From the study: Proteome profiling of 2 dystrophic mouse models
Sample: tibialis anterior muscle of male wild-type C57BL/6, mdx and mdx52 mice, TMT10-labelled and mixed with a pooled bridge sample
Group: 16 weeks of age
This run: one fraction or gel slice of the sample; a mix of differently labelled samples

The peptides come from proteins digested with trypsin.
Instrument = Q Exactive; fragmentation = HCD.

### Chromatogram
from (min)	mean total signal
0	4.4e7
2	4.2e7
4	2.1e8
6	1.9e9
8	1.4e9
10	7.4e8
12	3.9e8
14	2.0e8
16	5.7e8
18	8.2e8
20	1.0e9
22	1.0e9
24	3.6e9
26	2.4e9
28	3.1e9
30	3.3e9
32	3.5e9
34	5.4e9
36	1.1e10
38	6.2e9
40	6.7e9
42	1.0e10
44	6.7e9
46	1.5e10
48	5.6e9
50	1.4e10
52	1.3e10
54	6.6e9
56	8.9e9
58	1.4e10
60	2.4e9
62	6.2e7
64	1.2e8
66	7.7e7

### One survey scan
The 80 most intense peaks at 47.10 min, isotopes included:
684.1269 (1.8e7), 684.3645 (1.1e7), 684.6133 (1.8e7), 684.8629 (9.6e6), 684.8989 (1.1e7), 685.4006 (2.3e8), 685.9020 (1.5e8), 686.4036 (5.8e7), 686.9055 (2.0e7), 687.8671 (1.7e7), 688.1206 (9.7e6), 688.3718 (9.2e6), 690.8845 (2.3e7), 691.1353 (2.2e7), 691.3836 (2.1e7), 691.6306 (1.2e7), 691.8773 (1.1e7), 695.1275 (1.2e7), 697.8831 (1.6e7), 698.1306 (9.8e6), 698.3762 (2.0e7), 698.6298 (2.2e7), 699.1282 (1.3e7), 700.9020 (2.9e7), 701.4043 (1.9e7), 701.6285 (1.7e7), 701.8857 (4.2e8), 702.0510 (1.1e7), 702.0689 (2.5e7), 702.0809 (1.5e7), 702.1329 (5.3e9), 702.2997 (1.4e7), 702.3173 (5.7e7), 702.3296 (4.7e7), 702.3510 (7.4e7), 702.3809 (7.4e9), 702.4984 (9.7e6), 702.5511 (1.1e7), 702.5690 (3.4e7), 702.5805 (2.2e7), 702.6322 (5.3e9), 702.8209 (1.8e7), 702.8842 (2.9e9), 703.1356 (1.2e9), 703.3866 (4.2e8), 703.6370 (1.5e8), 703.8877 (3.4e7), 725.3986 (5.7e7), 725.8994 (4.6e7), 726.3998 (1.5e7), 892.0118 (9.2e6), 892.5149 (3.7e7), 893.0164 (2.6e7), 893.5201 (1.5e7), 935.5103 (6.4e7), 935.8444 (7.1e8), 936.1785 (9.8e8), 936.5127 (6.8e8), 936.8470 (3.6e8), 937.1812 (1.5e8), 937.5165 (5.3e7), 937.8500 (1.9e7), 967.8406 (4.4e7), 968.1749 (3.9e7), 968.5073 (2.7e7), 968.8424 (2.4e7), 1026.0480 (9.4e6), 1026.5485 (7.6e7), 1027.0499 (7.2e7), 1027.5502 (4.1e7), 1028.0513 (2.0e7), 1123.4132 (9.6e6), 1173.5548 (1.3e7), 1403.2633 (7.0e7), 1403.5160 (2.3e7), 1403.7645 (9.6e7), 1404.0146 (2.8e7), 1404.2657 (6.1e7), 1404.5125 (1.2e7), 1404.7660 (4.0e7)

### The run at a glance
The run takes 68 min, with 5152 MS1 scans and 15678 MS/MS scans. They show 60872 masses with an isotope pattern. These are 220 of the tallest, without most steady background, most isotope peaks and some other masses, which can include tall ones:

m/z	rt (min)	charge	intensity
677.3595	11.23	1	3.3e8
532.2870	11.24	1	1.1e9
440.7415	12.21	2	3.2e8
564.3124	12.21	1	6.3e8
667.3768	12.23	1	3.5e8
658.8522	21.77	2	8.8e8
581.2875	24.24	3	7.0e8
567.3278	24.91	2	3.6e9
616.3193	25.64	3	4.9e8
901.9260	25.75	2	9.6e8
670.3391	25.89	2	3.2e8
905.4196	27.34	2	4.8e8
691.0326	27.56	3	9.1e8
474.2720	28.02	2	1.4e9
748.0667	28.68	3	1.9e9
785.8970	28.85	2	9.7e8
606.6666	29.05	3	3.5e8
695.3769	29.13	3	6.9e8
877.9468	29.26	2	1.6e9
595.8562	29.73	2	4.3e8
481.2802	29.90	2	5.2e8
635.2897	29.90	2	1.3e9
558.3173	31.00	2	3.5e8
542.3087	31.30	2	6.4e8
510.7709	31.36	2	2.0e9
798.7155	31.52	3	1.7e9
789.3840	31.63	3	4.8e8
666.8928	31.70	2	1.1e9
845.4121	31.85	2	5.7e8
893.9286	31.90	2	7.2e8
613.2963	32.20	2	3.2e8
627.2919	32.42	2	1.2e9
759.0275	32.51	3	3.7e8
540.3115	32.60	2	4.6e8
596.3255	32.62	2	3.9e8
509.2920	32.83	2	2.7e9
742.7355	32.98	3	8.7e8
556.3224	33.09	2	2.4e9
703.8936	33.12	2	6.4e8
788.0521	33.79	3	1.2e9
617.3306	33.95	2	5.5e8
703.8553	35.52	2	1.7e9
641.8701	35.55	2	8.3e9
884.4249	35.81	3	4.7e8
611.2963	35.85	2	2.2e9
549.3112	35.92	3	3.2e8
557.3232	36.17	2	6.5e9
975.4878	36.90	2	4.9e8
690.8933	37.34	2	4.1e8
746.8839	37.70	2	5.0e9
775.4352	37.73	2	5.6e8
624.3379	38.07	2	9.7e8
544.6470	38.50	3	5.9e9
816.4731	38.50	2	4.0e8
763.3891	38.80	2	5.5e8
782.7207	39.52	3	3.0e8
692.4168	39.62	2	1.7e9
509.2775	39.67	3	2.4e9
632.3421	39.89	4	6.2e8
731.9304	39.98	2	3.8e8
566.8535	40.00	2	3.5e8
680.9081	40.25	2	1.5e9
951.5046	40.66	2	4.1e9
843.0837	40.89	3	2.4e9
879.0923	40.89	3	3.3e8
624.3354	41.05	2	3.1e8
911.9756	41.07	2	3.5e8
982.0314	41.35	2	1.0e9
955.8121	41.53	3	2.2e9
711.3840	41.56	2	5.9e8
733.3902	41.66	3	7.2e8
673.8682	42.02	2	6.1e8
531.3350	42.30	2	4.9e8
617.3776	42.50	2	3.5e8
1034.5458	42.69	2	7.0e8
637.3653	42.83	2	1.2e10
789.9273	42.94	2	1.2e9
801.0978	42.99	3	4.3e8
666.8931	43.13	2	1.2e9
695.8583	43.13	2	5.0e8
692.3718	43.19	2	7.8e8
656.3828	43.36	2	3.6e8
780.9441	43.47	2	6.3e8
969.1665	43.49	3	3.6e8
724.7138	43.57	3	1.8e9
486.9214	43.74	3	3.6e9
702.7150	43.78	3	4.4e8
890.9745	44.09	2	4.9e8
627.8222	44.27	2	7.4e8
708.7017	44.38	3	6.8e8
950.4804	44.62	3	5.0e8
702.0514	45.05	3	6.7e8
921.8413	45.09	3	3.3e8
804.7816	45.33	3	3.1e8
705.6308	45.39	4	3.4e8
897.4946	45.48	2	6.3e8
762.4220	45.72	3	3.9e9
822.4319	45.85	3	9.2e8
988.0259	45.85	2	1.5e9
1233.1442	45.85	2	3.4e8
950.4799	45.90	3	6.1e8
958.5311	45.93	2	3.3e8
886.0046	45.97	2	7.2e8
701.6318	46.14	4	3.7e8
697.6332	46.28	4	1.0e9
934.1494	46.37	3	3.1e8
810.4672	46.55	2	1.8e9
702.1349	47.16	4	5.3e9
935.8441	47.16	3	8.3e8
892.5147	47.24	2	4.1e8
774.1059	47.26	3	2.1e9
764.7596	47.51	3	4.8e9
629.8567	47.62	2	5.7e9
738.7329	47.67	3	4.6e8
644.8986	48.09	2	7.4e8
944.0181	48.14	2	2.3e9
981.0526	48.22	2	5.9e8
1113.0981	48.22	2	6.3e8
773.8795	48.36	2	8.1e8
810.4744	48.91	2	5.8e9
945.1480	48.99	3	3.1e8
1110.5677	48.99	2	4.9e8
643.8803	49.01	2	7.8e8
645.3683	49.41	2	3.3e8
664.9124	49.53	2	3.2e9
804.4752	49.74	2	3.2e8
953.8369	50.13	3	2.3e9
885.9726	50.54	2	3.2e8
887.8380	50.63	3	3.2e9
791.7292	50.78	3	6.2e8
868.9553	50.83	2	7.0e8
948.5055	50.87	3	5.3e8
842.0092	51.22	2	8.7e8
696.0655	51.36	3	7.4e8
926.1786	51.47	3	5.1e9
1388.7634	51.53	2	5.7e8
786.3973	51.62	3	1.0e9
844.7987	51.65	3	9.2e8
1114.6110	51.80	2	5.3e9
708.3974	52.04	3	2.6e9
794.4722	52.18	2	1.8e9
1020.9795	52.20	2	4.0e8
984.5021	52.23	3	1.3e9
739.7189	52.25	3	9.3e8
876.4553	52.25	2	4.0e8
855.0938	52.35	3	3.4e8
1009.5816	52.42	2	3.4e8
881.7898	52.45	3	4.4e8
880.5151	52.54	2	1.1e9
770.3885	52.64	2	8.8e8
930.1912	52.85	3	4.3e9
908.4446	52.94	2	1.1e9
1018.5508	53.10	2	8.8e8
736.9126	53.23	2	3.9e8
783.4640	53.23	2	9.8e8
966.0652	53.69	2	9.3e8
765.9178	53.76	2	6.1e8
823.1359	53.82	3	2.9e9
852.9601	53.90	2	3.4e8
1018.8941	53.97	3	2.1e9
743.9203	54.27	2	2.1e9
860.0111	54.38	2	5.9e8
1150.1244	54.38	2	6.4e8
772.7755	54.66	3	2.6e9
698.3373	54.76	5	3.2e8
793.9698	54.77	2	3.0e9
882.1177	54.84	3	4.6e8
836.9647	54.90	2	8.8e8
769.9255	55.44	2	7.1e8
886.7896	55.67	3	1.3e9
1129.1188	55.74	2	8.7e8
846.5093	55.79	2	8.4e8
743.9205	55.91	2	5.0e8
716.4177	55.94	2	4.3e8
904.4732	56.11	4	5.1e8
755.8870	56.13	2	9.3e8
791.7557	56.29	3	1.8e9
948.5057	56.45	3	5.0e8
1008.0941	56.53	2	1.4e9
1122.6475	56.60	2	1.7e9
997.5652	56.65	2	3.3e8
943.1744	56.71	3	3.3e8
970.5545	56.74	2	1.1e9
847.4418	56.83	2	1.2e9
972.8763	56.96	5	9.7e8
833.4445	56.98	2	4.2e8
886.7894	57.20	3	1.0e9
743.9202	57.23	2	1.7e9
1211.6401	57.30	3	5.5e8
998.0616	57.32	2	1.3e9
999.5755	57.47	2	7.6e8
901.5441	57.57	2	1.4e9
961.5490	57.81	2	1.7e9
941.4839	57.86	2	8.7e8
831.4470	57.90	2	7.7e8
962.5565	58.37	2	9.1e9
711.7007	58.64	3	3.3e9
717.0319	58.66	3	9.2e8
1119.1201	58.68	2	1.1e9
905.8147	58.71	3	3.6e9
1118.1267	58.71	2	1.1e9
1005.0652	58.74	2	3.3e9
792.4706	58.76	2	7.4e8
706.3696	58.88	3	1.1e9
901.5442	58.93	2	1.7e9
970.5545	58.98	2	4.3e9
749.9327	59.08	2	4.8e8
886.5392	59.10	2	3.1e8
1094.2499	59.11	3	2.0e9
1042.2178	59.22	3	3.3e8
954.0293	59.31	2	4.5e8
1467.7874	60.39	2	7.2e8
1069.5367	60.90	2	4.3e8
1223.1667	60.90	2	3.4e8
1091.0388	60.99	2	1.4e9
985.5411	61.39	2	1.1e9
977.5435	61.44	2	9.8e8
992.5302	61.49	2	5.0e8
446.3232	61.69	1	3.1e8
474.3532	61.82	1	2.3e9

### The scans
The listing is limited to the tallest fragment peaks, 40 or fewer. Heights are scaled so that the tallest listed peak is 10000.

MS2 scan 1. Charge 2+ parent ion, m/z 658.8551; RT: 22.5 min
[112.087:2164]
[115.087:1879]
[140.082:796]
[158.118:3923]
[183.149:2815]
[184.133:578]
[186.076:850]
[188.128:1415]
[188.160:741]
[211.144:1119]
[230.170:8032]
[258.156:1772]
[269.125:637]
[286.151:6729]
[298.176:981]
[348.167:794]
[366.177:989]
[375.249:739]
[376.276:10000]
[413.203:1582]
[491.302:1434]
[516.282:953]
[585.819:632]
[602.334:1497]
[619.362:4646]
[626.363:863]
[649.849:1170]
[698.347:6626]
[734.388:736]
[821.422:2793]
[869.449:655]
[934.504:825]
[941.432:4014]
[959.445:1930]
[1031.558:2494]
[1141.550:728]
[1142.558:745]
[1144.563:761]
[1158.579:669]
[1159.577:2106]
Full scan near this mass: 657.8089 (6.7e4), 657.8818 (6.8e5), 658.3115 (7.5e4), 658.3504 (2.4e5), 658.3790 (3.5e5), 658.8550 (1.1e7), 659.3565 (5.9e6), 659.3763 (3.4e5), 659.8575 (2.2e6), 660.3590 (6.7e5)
Fragment assignments: R-17 immonium at 112.087, int(PL-28) at 183.149, int(PL) at 211.144, tag ion at 230.170, a2 at 258.156, b2-17 at 269.125, b2 at 286.151, int(PLS) at 298.176, b3-17 at 366.177, y1 at 376.276, int(PLSD) at 413.203, y2 at 491.302, y7^2 at 516.282, y8-17^2 at 585.819, y3-17 at 602.334, y3 at 619.362, precursor-18^2 at 649.849, b6 at 698.347, y4 at 734.388, y5 at 821.422, y6 at 934.504, b8 at 941.432, y7 at 1031.558
Assignment: (ac)-SRPLSDQDK(tmt) - 99%
Source protein: Glycogen phosphorylase, muscle form (Pygm, Q9WUB3)

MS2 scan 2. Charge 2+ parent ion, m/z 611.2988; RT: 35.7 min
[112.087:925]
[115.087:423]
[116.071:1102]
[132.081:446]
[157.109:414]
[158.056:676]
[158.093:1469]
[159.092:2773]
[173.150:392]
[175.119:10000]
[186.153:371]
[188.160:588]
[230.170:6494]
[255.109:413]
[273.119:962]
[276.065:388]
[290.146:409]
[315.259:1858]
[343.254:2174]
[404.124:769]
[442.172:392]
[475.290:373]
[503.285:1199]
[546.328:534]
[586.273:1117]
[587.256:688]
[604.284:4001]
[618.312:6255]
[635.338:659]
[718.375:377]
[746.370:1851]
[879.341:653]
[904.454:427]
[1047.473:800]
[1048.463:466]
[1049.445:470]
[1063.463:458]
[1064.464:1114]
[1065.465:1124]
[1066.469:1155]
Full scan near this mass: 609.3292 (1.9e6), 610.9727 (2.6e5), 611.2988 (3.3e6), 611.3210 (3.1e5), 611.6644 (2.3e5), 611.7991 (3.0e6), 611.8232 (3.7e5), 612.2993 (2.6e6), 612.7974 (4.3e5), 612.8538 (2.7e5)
Fragment assignments: R-17 immonium at 112.087, y1-18 at 157.109, y1-17 at 158.093, W immonium at 159.092, y1 at 175.119, tag ion at 230.170, y2-17 at 273.119, int(C(cam)D) at 276.065, y2 at 290.146, a1 at 315.259, b1 at 343.254, int(C(cam)DQ) at 404.124, a2 at 475.290, b2 at 503.285, y4-18 at 586.273, y4-17 at 587.256, y4 at 604.284, b3 at 618.312, a4 at 718.375, b4 at 746.370, y6 at 879.341, b6 at 1047.473
Assignment: (tmt)-IC(cam)DQWDR - 99%
Source protein: Alpha-actinin-2 (Actn2, Q9JI91)

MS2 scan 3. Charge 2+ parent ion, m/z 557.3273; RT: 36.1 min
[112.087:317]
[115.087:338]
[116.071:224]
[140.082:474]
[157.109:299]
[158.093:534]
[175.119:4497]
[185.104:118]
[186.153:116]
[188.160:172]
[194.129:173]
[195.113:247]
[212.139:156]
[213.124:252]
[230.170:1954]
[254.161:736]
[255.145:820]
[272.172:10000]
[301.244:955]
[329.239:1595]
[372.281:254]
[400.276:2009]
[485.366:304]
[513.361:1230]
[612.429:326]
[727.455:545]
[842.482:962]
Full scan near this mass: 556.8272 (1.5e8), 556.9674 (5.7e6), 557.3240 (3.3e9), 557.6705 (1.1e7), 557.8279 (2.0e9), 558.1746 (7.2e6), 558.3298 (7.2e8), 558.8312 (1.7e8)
Fragment assignments: R-17 immonium at 112.087, y1-18 at 157.109, y1-17 at 158.093, y1 at 175.119, tag ion at 230.170, y2-18 at 254.161, y2-17 at 255.145, y2 at 272.172, a1 at 301.244, b1 at 329.239, a2 at 372.281, b2 at 400.276, a3 at 485.366, b3 at 513.361, b4 at 612.429, b5 at 727.455, b6 at 842.482
Assignment: (tmt)-VAIVDDPR - 99%
Source protein: Myosin-binding protein C, slow-type (Mybpc1, Q6P6L5)

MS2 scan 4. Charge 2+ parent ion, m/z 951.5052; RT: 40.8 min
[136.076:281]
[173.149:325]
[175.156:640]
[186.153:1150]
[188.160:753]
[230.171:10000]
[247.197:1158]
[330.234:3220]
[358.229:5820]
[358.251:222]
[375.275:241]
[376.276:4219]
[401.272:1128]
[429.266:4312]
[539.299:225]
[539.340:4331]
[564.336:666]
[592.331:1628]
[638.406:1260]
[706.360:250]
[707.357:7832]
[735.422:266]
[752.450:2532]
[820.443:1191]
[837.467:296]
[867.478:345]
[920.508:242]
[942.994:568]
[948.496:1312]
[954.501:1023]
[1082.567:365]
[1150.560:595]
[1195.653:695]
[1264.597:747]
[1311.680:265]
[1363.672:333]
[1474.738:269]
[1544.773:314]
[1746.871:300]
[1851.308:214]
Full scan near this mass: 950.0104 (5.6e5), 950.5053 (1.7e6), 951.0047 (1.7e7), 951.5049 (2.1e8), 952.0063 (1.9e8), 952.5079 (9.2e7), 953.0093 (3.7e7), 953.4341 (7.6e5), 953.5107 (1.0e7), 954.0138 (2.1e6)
Fragment assignments: Y immonium at 136.076, tag ion at 230.171, a1 at 330.234, b1 at 358.229, y1 at 376.276, a2 at 401.272, b2 at 429.266, y2 at 539.340, a3 at 564.336, b3 at 592.331, y3 at 638.406, b4 at 707.357, y4-17 at 735.422, y4 at 752.450, b5 at 820.443, y5 at 867.478, a6 at 920.508, precursor-17^2 at 942.994, b6 at 948.496, y6 at 954.501, y7 at 1082.567, b8 at 1150.560, y8 at 1195.653, b9 at 1264.597, b10 at 1363.672, y11 at 1544.773
Assignment: (tmt)-QAYDLQSDNVYK(tmt) - 99%
Source protein: Nebulin (Neb, A0A571BF58)

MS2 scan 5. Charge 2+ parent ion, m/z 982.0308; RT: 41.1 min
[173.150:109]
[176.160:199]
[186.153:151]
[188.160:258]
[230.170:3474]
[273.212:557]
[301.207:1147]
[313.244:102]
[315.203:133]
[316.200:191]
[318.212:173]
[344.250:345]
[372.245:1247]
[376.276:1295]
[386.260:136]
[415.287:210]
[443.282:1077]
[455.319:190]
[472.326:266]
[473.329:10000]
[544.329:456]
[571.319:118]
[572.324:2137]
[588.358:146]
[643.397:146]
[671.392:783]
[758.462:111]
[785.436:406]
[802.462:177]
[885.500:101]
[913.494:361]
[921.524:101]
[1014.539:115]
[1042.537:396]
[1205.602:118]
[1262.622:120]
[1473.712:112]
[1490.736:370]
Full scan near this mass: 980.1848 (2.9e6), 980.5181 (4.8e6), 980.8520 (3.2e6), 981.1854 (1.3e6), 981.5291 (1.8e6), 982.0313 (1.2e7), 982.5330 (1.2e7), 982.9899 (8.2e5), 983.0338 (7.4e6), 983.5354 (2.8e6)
Fragment assignments: tag ion at 230.170, a1 at 273.212, b1 at 301.207, a2 at 344.250, b2 at 372.245, y1 at 376.276, a3 at 415.287, b3 at 443.282, y2-18 at 455.319, y2 at 473.329, a4 at 544.329, b4 at 572.324, y3 at 588.358, a5 at 643.397, b5 at 671.392, y5 at 758.462, b6 at 785.436, a7 at 885.500, b7 at 913.494, y6 at 921.524, a8 at 1014.539, b8 at 1042.537, b9 at 1205.602, b10 at 1262.622, b12-17 at 1473.712, b12 at 1490.736
Assignment: (tmt)-AAAEVNQEYGLDPK(tmt) - 99%
Source protein: Fumarate hydratase, mitochondrial (Fh, P97807)

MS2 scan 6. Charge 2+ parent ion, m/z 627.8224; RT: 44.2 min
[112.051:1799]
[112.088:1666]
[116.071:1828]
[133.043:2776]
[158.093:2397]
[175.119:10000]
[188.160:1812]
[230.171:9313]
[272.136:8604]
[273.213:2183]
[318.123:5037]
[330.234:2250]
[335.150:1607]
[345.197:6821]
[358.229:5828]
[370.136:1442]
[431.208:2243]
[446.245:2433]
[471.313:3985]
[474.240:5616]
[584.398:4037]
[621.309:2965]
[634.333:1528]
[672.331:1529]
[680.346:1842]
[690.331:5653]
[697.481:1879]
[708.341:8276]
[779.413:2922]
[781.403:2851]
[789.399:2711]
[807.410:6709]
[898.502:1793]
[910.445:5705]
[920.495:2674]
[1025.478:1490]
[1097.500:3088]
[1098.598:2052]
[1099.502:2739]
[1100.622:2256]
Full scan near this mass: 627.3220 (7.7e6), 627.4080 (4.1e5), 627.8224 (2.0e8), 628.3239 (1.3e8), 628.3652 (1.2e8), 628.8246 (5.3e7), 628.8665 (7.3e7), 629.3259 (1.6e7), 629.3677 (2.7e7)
Fragment assignments: R-17 immonium at 112.088, C(cam) immonium at 133.043, y1-17 at 158.093, y1 at 175.119, tag ion at 230.171, y2-17 at 318.123, y2 at 335.150, b1 at 345.197, y3-17 at 431.208, a2 at 446.245, b2 at 474.240, b3 at 621.309, y5 at 634.333, a4 at 680.346, b4-18 at 690.331, b4 at 708.341, a5 at 779.413, y6 at 781.403, b5-18 at 789.399, b5 at 807.410, y7 at 910.445, b6 at 920.495
Assignment: (tmt)-DEFSVLC(cam)R - 99%
Source protein: Ryanodine receptor 1 (Ryr1, E9PZQ0)

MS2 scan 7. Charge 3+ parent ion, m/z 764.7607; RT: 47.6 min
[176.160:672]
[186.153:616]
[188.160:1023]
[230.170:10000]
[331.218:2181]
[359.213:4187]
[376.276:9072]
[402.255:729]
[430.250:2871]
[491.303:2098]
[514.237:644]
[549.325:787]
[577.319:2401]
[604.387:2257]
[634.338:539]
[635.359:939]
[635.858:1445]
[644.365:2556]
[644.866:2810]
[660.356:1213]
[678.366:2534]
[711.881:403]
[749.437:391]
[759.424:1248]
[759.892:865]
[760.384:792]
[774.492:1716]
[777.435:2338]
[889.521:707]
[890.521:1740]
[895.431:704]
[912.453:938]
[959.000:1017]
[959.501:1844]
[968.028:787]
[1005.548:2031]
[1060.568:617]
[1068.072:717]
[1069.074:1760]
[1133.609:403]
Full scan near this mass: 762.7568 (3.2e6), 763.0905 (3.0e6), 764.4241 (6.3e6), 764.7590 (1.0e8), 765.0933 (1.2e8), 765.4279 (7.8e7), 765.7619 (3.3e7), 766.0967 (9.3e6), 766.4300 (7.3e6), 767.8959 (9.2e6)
Fragment assignments: tag ion at 230.170, a1 at 331.218, b1 at 359.213, y1 at 376.276, a2 at 402.255, b2 at 430.250, y2 at 491.303, int(DQNR) at 514.237, a3 at 549.325, b3 at 577.319, y3 at 604.387, y9-18^2 at 635.359, y9-17^2 at 635.858, y9^2 at 644.365, y9^2 isotope at 644.866, b4-18 at 660.356, b4 at 678.366, a5 at 749.437, b5-18 at 759.424, b11^2 at 759.892, y5 at 774.492, b5 at 777.435, y6 at 889.521, b6 at 890.521, b15^2 at 959.000, b15^2 isotope at 959.501, b7 at 1005.548, b8 at 1133.609
Assignment: (tmt)-EAFTVIDQNRDGIIDK(tmt) - 99%
Source protein: Myosin regulatory light chain 11 (Myl11, P97457)

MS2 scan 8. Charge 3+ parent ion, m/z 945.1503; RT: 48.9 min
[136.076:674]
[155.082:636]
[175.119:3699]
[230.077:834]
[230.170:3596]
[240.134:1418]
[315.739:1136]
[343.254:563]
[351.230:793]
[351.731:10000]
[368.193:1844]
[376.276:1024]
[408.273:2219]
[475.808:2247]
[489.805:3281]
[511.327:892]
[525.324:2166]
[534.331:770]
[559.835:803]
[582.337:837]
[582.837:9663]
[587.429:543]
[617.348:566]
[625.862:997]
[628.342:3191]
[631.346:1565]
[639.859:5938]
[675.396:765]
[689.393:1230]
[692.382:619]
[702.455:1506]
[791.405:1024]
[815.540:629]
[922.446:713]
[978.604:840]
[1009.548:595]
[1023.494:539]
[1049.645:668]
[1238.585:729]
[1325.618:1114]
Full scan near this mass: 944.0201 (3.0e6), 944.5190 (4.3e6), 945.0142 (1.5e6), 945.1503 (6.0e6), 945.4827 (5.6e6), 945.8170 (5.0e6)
Fragment assignments: Y immonium at 136.076, int(PG) at 155.082, y1 at 175.119, int(N(deam)N) at 230.077, tag ion at 230.170, b2^2 at 351.731, b3^2 at 408.273, b4^2 at 489.805, b5^2 at 525.324, b6^2 at 582.837, b1 at 587.429, y6 at 628.342, b7-17^2 at 631.346, b7^2 at 639.859, b8^2 at 689.393, b2 at 702.455, y7 at 791.405, b3 at 815.540, y8 at 922.446, b4 at 978.604, y9 at 1023.494, b5 at 1049.645, y12 at 1238.585, y13 at 1325.618
Assignment: (tmt)-K(tmt)DLYAN(deam)NVMSGGTTMYPGIADR - 85% / (tmt)-K(tmt)DLYANN(deam)VMSGGTTMYPGIADR - 15%
The doubt is over which residue is modified.
Source protein: Actin, alpha skeletal muscle (Acta1, P68134)

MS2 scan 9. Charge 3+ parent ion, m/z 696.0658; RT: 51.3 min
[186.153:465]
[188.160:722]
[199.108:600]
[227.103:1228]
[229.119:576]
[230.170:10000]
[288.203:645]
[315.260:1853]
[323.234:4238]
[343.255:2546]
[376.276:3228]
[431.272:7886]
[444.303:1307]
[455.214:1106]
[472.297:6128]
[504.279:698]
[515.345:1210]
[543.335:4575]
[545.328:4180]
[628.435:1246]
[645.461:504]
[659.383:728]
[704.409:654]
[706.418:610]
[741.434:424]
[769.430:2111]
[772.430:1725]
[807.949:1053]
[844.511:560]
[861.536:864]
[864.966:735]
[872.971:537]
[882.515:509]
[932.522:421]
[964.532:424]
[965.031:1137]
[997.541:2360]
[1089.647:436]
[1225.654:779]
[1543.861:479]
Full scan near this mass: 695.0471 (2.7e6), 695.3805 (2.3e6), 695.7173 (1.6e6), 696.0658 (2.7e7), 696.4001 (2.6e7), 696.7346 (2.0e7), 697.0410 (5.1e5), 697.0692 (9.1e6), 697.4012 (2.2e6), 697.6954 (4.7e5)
Fragment assignments: int(PE-28) at 199.108, int(PE) at 227.103, int(LD) at 229.119, tag ion at 230.170, a1 at 315.260, y3^2 at 323.234, b1 at 343.255, y1 at 376.276, y5^2 at 431.272, a2 at 444.303, int(PELD) at 455.214, b2 at 472.297, b3 at 543.335, y7^2 at 545.328, y3-17 at 628.435, y3 at 645.461, y9^2 at 659.383, a5 at 741.434, b5 at 769.430, y11^2 at 772.430, y12^2 at 807.949, y5-17 at 844.511, y5 at 861.536, b6 at 882.515, b7 at 997.541, y7 at 1089.647, b9 at 1225.654, y11 at 1543.861
Assignment: (tmt)-LEAPELDLDSELRK(tmt) - 99%
Source protein: Titin (Ttn, A2ASS6)

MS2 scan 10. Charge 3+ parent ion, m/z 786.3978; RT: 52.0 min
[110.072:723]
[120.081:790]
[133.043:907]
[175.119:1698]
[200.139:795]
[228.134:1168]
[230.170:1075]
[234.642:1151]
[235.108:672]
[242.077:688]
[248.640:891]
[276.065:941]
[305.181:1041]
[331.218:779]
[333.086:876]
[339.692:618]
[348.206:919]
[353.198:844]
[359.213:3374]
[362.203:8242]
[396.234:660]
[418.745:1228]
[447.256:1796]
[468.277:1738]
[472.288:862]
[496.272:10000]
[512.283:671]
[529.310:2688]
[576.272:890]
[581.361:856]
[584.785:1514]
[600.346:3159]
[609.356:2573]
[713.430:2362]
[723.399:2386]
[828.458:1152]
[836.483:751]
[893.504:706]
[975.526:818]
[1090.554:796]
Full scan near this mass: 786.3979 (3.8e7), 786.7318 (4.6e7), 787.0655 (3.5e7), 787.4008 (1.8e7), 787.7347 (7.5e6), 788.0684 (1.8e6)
Fragment assignments: H immonium at 110.072, F immonium at 120.081, C(cam) immonium at 133.043, y1 at 175.119, y4-17^2 at 228.134, tag ion at 230.170, b2^2 at 248.640, int(C(cam)D) at 276.065, b3^2 at 305.181, a1 at 331.218, int(GC(cam)D) at 333.086, b4-18^2 at 353.198, b1 at 359.213, b4^2 at 362.203, b5^2 at 418.745, b6^2 at 447.256, a2 at 468.277, y4 at 472.288, b2 at 496.272, y5-17 at 512.283, y5 at 529.310, b8-17^2 at 576.272, a3 at 581.361, b8^2 at 584.785, y6 at 600.346, b3 at 609.356, y7 at 713.430, b4 at 723.399, y8 at 828.458, b5 at 836.483, b6 at 893.504, y9 at 975.526, y10 at 1090.554
Assignment: (tmt)-EHINLGC(cam)DVDFDIAGPSIR - 99%
Source protein: Non-selective voltage-gated ion channel VDAC1 (Vdac1, Q60932)

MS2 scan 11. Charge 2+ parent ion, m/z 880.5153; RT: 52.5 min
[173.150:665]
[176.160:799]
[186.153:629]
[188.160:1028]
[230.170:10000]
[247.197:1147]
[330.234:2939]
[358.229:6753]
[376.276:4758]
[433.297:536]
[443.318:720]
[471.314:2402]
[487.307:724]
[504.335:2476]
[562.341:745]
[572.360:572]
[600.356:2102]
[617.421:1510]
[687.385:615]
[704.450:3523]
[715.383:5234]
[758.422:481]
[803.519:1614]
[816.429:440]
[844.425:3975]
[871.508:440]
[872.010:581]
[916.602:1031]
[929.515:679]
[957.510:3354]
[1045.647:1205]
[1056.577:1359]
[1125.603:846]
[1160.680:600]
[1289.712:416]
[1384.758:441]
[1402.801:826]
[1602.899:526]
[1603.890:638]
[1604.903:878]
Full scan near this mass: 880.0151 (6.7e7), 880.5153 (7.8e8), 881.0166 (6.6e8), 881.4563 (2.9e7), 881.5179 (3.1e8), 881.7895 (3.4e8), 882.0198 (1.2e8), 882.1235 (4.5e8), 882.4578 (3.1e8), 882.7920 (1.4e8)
Fragment assignments: tag ion at 230.170, a1 at 330.234, b1 at 358.229, y1 at 376.276, a2 at 443.318, b2 at 471.314, y2-17 at 487.307, y2 at 504.335, a3 at 572.360, b3 at 600.356, y3 at 617.421, a4 at 687.385, y4 at 704.450, b4 at 715.383, y5 at 803.519, a5 at 816.429, b5 at 844.425, precursor-18^2 at 871.508, precursor-18^2 isotope at 872.010, y6 at 916.602, a6 at 929.515, b6 at 957.510, y7 at 1045.647, b7 at 1056.577, b8-18 at 1125.603, y8 at 1160.680, y9 at 1289.712, b10 at 1384.758, y10 at 1402.801
Assignment: (tmt)-QLEDELVSLQK(tmt) - 99%
Source protein: Tropomyosin alpha-1 chain (Tpm1, P58771)

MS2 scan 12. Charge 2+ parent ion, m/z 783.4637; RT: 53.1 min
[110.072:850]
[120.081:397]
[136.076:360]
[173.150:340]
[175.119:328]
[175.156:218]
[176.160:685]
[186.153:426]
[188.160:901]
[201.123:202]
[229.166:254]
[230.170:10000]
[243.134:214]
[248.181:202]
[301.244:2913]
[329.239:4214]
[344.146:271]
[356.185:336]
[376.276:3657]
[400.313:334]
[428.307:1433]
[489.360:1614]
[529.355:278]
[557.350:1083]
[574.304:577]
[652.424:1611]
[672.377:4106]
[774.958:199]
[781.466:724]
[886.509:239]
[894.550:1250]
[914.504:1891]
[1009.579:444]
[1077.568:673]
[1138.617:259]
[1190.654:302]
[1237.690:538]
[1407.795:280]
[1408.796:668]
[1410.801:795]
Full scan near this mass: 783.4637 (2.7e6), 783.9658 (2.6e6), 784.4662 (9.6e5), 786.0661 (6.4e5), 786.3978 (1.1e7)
Fragment assignments: Y immonium at 136.076, tag ion at 230.170, int(IE) at 243.134, a1 at 301.244, b1 at 329.239, int(VED) at 344.146, y1 at 376.276, a2 at 400.313, b2 at 428.307, y2 at 489.360, a3 at 529.355, b3 at 557.350, y3 at 652.424, b4 at 672.377, y4 at 781.466, a6 at 886.509, y5 at 894.550, b6 at 914.504, y6 at 1009.579, b7 at 1077.568, y7 at 1138.617, b8 at 1190.654, y8 at 1237.690
Assignment: (tmt)-VVEDIEYLK(tmt) - 99%
Source protein: NADH dehydrogenase [ubiquinone] 1 alpha subcomplex subunit 10, mitochondrial (Ndufa10, Q99LC3)

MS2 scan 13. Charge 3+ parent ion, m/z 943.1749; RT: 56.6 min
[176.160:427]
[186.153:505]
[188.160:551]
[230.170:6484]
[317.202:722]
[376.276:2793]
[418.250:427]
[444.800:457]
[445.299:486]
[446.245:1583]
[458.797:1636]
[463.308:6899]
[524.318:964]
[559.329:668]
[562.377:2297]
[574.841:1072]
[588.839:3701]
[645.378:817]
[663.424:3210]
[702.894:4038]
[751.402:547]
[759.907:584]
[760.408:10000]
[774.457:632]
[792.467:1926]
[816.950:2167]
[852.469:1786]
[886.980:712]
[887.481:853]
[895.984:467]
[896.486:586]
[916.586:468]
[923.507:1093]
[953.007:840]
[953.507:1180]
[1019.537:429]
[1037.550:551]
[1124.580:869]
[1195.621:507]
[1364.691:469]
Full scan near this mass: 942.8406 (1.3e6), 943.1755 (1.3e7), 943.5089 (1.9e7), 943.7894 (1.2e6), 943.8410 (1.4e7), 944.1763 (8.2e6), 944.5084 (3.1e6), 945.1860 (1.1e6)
Fragment assignments: tag ion at 230.170, b1 at 317.202, y1 at 376.276, a2 at 418.250, y2-18 at 445.299, b2 at 446.245, b4^2 at 458.797, y2 at 463.308, b5^2 at 524.318, b3 at 559.329, y3 at 562.377, b6^2 at 588.839, b7^2 at 645.378, y4 at 663.424, b8^2 at 702.894, b9-18^2 at 751.402, b9^2 at 760.408, y5-18 at 774.457, y5 at 792.467, b10^2 at 816.950, b11^2 at 852.469, b12-18^2 at 886.980, b12-18^2 isotope at 887.481, b12^2 at 895.984, b12^2 isotope at 896.486, b4 at 916.586, y6 at 923.507, b13^2 at 953.007, b13^2 isotope at 953.507, y7-18 at 1019.537, y7 at 1037.550, y8 at 1124.580, y9 at 1195.621
Assignment: (tmt)-SELK(tmt)MEIDDLASNMETVSK(tmt) - 99%
Source protein: Myosin-4 (Myh4, Q5SX39)

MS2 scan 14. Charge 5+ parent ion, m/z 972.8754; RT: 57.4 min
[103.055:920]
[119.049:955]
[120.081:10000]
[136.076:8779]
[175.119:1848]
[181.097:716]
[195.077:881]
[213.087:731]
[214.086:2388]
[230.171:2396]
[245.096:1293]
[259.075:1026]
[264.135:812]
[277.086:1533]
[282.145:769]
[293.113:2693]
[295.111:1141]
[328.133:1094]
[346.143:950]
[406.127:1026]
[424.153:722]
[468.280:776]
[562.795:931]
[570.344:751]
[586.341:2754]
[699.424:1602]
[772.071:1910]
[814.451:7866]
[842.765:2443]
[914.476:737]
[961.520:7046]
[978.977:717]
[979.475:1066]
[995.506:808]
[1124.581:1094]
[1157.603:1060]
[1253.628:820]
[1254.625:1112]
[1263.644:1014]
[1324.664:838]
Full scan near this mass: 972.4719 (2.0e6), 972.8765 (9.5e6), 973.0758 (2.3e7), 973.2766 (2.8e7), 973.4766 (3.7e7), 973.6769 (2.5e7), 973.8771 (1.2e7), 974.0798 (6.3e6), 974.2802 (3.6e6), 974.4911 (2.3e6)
Fragment assignments: F immonium at 120.081, Y immonium at 136.076, y1 at 175.119, int(PD) at 213.087, tag ion at 230.171, int(PM(ox)) at 245.096, int(M(ox)E-18) at 259.075, int(M(ox)E) at 277.086, int(YE) at 293.113, int(FM(ox)) at 295.111, int(PM(ox)T-18) at 328.133, int(PM(ox)T) at 346.143, int(M(ox)EE) at 406.127, int(FM(ox)E) at 424.153, y3 at 468.280, int(PDK(tmt)) at 570.344, b3 at 586.341, b4 at 699.424, y17^3 at 772.071, b5 at 814.451, y19^3 at 842.765, b6 at 961.520, y16^2 at 978.977, y16^2 isotope at 979.475, y23^3 at 995.506, b7 at 1124.581, y17^2 at 1157.603, b8 at 1253.628, b8 isotope at 1254.625, y19^2 at 1263.644, b9 at 1324.664
Assignment: (tmt)-LNEIDFYEAFM(ox)EEPM(ox)TIPDK(tmt)PNSEEEIVSFVEEHRR - 90%
Source protein: Calsequestrin-1 (Casq1, O09165)

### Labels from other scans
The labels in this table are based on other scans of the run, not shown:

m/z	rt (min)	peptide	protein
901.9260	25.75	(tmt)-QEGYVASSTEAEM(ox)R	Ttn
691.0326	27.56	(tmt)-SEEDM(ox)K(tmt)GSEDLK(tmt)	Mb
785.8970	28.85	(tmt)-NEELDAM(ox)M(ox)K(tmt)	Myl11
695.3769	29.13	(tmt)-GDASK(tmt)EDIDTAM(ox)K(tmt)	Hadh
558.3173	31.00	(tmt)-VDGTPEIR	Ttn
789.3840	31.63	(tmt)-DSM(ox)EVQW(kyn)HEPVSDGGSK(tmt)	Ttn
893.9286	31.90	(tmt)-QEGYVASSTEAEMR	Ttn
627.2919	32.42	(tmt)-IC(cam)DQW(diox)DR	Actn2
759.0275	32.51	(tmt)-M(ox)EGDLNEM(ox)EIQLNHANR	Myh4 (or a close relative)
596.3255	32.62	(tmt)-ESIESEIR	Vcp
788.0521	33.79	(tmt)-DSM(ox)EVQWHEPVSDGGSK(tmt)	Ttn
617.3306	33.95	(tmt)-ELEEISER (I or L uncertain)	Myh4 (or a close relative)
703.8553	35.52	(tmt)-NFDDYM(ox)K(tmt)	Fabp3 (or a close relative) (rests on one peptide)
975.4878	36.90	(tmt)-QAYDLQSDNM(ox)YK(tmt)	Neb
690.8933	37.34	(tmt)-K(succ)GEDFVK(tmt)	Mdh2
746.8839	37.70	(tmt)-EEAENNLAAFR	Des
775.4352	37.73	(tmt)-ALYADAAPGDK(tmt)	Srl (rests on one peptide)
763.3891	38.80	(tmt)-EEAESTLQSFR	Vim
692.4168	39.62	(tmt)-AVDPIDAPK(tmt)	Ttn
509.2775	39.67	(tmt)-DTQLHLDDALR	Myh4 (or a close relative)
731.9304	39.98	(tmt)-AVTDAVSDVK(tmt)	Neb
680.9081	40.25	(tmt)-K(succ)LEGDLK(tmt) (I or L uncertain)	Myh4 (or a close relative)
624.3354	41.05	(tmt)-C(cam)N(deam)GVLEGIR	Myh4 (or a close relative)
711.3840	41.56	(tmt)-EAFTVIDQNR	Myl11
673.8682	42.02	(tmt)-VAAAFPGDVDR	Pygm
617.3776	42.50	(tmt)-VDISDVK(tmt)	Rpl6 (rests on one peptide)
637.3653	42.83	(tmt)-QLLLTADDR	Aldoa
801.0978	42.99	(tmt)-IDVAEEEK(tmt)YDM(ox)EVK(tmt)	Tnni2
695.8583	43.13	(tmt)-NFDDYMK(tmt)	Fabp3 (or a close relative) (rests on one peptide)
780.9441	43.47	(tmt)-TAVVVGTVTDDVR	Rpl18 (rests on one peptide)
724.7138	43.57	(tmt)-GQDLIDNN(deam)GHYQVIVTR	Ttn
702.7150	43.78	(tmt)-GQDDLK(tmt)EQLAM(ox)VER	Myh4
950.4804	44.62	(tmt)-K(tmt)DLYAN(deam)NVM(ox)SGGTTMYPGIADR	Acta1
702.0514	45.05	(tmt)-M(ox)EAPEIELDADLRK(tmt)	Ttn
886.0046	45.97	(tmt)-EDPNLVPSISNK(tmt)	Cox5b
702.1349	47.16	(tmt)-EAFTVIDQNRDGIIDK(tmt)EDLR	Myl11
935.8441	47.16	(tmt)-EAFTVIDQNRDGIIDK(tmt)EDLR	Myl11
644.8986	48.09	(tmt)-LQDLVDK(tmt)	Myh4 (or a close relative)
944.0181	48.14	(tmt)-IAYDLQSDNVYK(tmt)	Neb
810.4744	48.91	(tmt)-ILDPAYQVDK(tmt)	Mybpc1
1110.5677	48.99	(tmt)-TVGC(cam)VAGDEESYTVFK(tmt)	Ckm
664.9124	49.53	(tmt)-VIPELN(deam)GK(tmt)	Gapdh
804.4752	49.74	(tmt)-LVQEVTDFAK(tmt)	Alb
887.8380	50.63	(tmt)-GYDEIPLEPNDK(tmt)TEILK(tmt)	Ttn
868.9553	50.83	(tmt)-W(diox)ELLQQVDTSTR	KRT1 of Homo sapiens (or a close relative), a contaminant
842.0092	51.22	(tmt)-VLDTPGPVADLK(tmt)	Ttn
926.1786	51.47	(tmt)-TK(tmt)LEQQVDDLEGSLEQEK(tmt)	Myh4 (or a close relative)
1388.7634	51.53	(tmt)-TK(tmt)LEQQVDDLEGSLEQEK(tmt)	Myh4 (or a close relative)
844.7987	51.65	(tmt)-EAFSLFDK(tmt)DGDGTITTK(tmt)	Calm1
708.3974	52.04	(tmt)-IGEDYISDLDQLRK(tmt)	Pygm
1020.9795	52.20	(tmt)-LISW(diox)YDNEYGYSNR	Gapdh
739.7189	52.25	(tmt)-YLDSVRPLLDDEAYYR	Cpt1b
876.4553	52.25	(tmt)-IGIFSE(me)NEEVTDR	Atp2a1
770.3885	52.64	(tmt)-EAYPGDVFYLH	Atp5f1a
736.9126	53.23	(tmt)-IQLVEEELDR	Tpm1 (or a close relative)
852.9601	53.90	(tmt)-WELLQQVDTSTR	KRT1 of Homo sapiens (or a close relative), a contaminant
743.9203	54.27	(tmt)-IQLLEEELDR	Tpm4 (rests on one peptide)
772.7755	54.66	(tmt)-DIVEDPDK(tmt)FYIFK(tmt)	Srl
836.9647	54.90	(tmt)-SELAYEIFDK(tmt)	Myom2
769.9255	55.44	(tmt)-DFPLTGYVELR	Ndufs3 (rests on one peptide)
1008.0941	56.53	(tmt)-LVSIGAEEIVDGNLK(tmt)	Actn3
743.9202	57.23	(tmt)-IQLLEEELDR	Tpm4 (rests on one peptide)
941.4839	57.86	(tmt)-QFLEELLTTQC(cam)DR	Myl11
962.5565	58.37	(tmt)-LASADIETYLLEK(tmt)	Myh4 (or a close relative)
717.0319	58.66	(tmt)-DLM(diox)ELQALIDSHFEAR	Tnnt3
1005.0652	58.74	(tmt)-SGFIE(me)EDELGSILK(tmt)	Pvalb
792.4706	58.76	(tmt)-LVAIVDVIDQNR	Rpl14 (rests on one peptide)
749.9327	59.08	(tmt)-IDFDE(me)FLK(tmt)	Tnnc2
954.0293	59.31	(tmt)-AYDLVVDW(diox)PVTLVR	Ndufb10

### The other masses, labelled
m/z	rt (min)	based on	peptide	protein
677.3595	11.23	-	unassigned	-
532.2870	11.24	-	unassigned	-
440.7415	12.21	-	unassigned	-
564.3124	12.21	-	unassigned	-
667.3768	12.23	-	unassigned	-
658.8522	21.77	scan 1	(ac)-SRPLSDQDK(tmt)	Pygm
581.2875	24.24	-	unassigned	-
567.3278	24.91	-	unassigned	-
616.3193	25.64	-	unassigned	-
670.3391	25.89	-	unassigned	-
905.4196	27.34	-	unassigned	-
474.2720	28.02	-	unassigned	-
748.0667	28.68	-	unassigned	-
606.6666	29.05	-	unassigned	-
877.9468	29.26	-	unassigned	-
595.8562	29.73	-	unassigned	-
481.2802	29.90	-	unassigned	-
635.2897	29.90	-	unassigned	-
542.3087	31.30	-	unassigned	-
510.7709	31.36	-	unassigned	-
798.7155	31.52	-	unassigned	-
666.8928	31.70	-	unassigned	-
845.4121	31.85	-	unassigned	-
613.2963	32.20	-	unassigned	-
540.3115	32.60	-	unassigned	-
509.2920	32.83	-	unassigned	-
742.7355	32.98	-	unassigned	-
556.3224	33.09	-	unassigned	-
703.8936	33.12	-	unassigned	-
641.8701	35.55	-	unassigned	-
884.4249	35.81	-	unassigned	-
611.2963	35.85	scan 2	(tmt)-IC(cam)DQWDR	Actn2
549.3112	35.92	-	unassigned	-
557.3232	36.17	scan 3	(tmt)-VAIVDDPR	Mybpc1
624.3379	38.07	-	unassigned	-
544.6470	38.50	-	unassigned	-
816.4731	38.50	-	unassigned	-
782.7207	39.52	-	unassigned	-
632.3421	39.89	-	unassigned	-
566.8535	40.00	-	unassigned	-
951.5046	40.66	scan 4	(tmt)-QAYDLQSDNVYK(tmt)	Neb
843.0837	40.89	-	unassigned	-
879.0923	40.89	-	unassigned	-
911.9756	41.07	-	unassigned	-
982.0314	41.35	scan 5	(tmt)-AAAEVNQEYGLDPK(tmt)	Fh
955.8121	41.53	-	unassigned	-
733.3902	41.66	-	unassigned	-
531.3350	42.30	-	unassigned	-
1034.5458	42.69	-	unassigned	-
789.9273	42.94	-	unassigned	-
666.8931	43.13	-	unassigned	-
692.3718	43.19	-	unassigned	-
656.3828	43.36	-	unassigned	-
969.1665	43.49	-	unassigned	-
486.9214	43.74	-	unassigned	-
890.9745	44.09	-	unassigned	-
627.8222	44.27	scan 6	(tmt)-DEFSVLC(cam)R	Ryr1
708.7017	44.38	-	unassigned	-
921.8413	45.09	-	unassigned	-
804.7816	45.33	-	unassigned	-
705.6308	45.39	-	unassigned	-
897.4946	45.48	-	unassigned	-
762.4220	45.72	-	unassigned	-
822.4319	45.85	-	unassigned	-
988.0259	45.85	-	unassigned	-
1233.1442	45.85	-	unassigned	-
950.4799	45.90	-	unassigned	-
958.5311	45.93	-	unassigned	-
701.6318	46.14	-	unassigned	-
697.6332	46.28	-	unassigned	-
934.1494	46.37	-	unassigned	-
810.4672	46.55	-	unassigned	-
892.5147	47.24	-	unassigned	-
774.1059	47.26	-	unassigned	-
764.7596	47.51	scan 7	(tmt)-EAFTVIDQNRDGIIDK(tmt)	Myl11
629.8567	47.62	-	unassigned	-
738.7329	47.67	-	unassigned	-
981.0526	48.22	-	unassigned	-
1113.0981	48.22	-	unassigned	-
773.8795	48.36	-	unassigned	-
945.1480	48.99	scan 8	(tmt)-K(tmt)DLYAN(deam)NVMSGGTTMYPGIADR (site uncertain)	Acta1
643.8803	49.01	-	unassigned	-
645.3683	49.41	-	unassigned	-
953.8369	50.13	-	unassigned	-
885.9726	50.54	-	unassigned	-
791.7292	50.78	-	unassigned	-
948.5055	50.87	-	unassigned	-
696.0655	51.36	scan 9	(tmt)-LEAPELDLDSELRK(tmt)	Ttn
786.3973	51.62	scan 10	(tmt)-EHINLGC(cam)DVDFDIAGPSIR	Vdac1
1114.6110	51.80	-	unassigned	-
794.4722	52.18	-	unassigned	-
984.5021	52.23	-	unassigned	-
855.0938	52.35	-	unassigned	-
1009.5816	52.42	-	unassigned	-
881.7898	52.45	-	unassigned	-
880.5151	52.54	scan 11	(tmt)-QLEDELVSLQK(tmt)	Tpm1
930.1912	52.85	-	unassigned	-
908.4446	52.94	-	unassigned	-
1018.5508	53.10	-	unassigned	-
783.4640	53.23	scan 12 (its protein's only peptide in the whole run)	(tmt)-VVEDIEYLK(tmt)	Ndufa10 (rests on one peptide)
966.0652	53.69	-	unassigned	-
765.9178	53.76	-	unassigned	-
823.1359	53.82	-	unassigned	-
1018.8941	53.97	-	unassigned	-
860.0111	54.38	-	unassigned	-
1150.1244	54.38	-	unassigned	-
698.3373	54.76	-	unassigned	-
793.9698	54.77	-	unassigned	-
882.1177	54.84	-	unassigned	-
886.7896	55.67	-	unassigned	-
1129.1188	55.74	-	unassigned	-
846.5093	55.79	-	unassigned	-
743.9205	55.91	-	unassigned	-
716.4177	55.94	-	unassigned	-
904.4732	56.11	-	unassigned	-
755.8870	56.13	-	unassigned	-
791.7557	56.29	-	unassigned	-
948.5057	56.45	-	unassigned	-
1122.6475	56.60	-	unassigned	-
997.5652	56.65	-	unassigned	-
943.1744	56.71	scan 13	(tmt)-SELK(tmt)MEIDDLASNMETVSK(tmt)	Myh4
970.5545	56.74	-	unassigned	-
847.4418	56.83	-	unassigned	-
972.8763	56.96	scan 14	(tmt)-LNEIDFYEAFM(ox)EEPM(ox)TIPDK(tmt)PNSEEEIVSFVEEHRR	Casq1
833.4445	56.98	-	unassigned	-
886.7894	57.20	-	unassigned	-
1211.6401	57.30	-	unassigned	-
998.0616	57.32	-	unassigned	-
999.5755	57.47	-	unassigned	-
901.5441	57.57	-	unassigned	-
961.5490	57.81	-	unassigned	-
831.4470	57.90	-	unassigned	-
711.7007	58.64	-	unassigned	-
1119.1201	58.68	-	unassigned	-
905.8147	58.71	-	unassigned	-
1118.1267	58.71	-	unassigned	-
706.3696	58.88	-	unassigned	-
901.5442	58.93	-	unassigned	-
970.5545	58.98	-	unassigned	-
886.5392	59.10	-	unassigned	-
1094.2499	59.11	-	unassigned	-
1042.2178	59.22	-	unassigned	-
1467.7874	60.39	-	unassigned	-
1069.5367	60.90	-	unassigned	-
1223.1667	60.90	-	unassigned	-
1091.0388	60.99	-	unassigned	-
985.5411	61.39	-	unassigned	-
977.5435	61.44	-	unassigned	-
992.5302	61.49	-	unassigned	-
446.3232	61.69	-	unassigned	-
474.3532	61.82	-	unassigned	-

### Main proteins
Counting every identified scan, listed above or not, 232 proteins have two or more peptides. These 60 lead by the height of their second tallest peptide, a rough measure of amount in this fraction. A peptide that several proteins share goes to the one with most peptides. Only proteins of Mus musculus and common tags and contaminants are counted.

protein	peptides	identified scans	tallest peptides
Myosin-binding protein C, slow-type (Mybpc1, Q6P6L5)	12	22	6.5e9 5.8e9 6.9e7
Myosin regulatory light chain 11 (Myl11, P97457)	15	49	5.3e9 4.8e9 9.7e8
Myosin-4 (Myh4, Q5SX39)	101	205	9.1e9 2.4e9 1.5e9
Actin, alpha skeletal muscle (Acta1, P68134)	11	23	3.1e9 2.4e9 1.9e9
Nebulin (Neb, A0A571BF58)	55	64	4.1e9 2.3e9 1.9e9
Alpha-actinin-2 (Actn2, Q9JI91)	14	29	2.3e9 2.2e9 2.0e8
Titin (Ttn, A2ASS6)	188	239	3.2e9 1.8e9 1.7e9
Tropomyosin alpha-1 chain (Tpm1, P58771)	24	37	6.1e9 1.1e9 3.9e8
Glycogen phosphorylase, muscle form (Pygm, Q9WUB3)	14	24	2.6e9 8.8e8 6.1e8
Calmodulin-1 (Calm1, P0DP26)	3	7	9.2e8 6.9e8 1.4e8
Creatine kinase M-type (Ckm, P07310)	13	32	9.7e9 4.9e8 1.0e8
Fructose-bisphosphate aldolase A (Aldoa, P05064)	11	26	1.2e10 4.4e8 2.0e8
Glyceraldehyde-3-phosphate dehydrogenase (Gapdh, P16858)	5	12	3.2e9 4.0e8 2.3e7
Alpha-actinin-3 (Actn3, O88990)	22	29	1.4e9 2.6e8 1.8e8
Calsequestrin-1 (Casq1, O09165)	5	7	9.7e8 2.4e8 3.5e7
Plectin (Plec, Q9QXS1)	24	35	2.7e8 2.3e8 1.6e8
Myomesin 2 (Myom2, Q14BI5)	12	14	8.8e8 2.2e8 4.8e7
Sarcalumenin (Srl, Q7TQ48)	5	6	2.6e9 2.2e8 1.5e7
Parvalbumin alpha (Pvalb, P32848)	7	11	3.3e9 1.9e8 1.8e8
Troponin C, skeletal muscle (Tnnc2, P20801)	12	18	4.8e8 1.8e8 8.0e7
Pyruvate dehydrogenase E1 component subunit beta, mitochondrial (Pdhb, Q9D051)	2	2	3.3e8 1.6e8
ATP synthase F(1) complex subunit alpha, mitochondrial (Atp5f1a, Q03265)	11	12	8.8e8 1.5e8 9.3e7
Sarcoplasmic/endoplasmic reticulum calcium ATPase 1 (Atp2a1, Q8R429)	15	22	4.0e8 1.4e8 9.9e7
Non-selective voltage-gated ion channel VDAC1 (Vdac1, Q60932)	4	11	1.0e9 1.3e8 1.1e8
Malate dehydrogenase, mitochondrial (Mdh2, P08249)	5	5	4.1e8 1.3e8 3.6e7
Desmin (Des, P31001)	8	11	5.0e9 1.0e8 9.3e7
Myosin-binding protein C, fast-type (Mybpc2, Q5XKE0)	17	20	1.2e8 8.5e7 8.4e7
Obscurin (Obscn, A2AAJ9)	9	9	1.1e8 8.0e7 5.7e7
Annexin A5 (Anxa5, P48036)	4	8	1.0e8 7.7e7 4.3e6
Myosin-1 (Myh1, Q5SX40)	22	30	1.2e8 7.6e7 7.1e7
UDP-glucose:glycoprotein glucosyltransferase 1 (Uggt1, Q6P5E4)	2	2	1.0e8 7.5e7
Collagen alpha-3(VI) chain (Col6a3, E9PWQ3)	10	15	2.6e8 6.2e7 1.6e7
AHNAK nucleoprotein (Ahnak, E9Q616)	7	7	6.2e7 5.6e7 4.2e7
Major urinary protein 11 (Mup11, P04938) (or a close relative)	2	2	5.7e7 5.5e7
ADP/ATP translocase 1 (Slc25a4, P48962)	2	2	1.5e8 5.5e7
Tropomyosin beta chain (Tpm2, P58774)	11	12	5.3e7 5.1e7 2.8e7
Transitional endoplasmic reticulum ATPase (Vcp, Q01853)	5	7	3.9e8 4.9e7 4.8e6
Creatine kinase S-type, mitochondrial (Ckmt2, Q6P8J7)	5	5	8.7e7 4.4e7 4.2e7
Myosin light chain 1/3, skeletal muscle isoform (Myl1, P05977)	8	12	2.9e8 4.3e7 4.1e7
Isocitrate dehydrogenase [NADP], mitochondrial (Idh2, P54071)	3	8	2.8e8 4.3e7 3.1e7
Cardiomyopathy-associated protein 5 (Cmya5, Q70KF4)	3	4	1.8e8 3.9e7 4.2e6
Beta-enolase (Eno3, P21550)	8	13	5.5e7 3.6e7 2.3e7
Hemoglobin subunit beta-1 (Hbb-b1, P02088)	3	4	1.2e8 3.6e7 1.2e7
Ryanodine receptor 1 (Ryr1, E9PZQ0)	12	14	7.4e8 3.5e7 2.2e7
KxDL motif-containing protein 1 (Kxd1, E9Q4P0) (or a close relative)	2	6	6.9e7 3.5e7
Pyruvate kinase PKM (Pkm, P52480)	8	9	4.6e8 3.4e7 1.2e7
Dysferlin (Dysf, Q9ESD7)	3	3	4.9e7 3.4e7 1.5e7
Phosphoglycerate kinase 1 (Pgk1, P09411)	3	4	5.1e7 3.3e7 1.1e7
Myosin-7B (Myh7b, A2AQP0)	3	3	3.9e7 3.2e7 1.8e6
Troponin T, fast skeletal muscle (Tnnt3, Q9QZ47)	4	13	9.2e8 3.1e7 1.0e7
NADH dehydrogenase [ubiquinone] 1 beta subcomplex subunit 10 (Ndufb10, Q9DCS9)	2	6	4.5e8 3.1e7
Troponin I, fast skeletal muscle (Tnni2, P13412)	3	5	4.3e8 3.0e7 2.8e6
Cytoplasmic dynein 1 heavy chain 1 (Dync1h1, Q9JHU4)	3	4	6.8e7 3.0e7 2.5e7
Albumin (Alb, P07724)	8	10	3.2e8 2.9e7 1.1e7
Hydroxyacyl-coenzyme A dehydrogenase, mitochondrial (Hadh, Q61425)	2	7	6.9e8 2.9e7
Myomesin-1 (Myom1, Q62234)	11	13	3.1e7 2.7e7 2.0e7
LIM domain-binding protein 3 (Ldb3, Q9JKS4)	6	12	3.8e7 2.7e7 2.7e7
60 kDa heat shock protein, mitochondrial (Hspd1, P63038)	2	3	5.7e7 2.7e7
Glycogen debranching enzyme (Agl, F8VPN4)	7	9	2.9e7 2.6e7 2.0e7
Major vault protein (Mvp, Q9EQK5)	4	6	6.0e7 2.5e7 7.9e6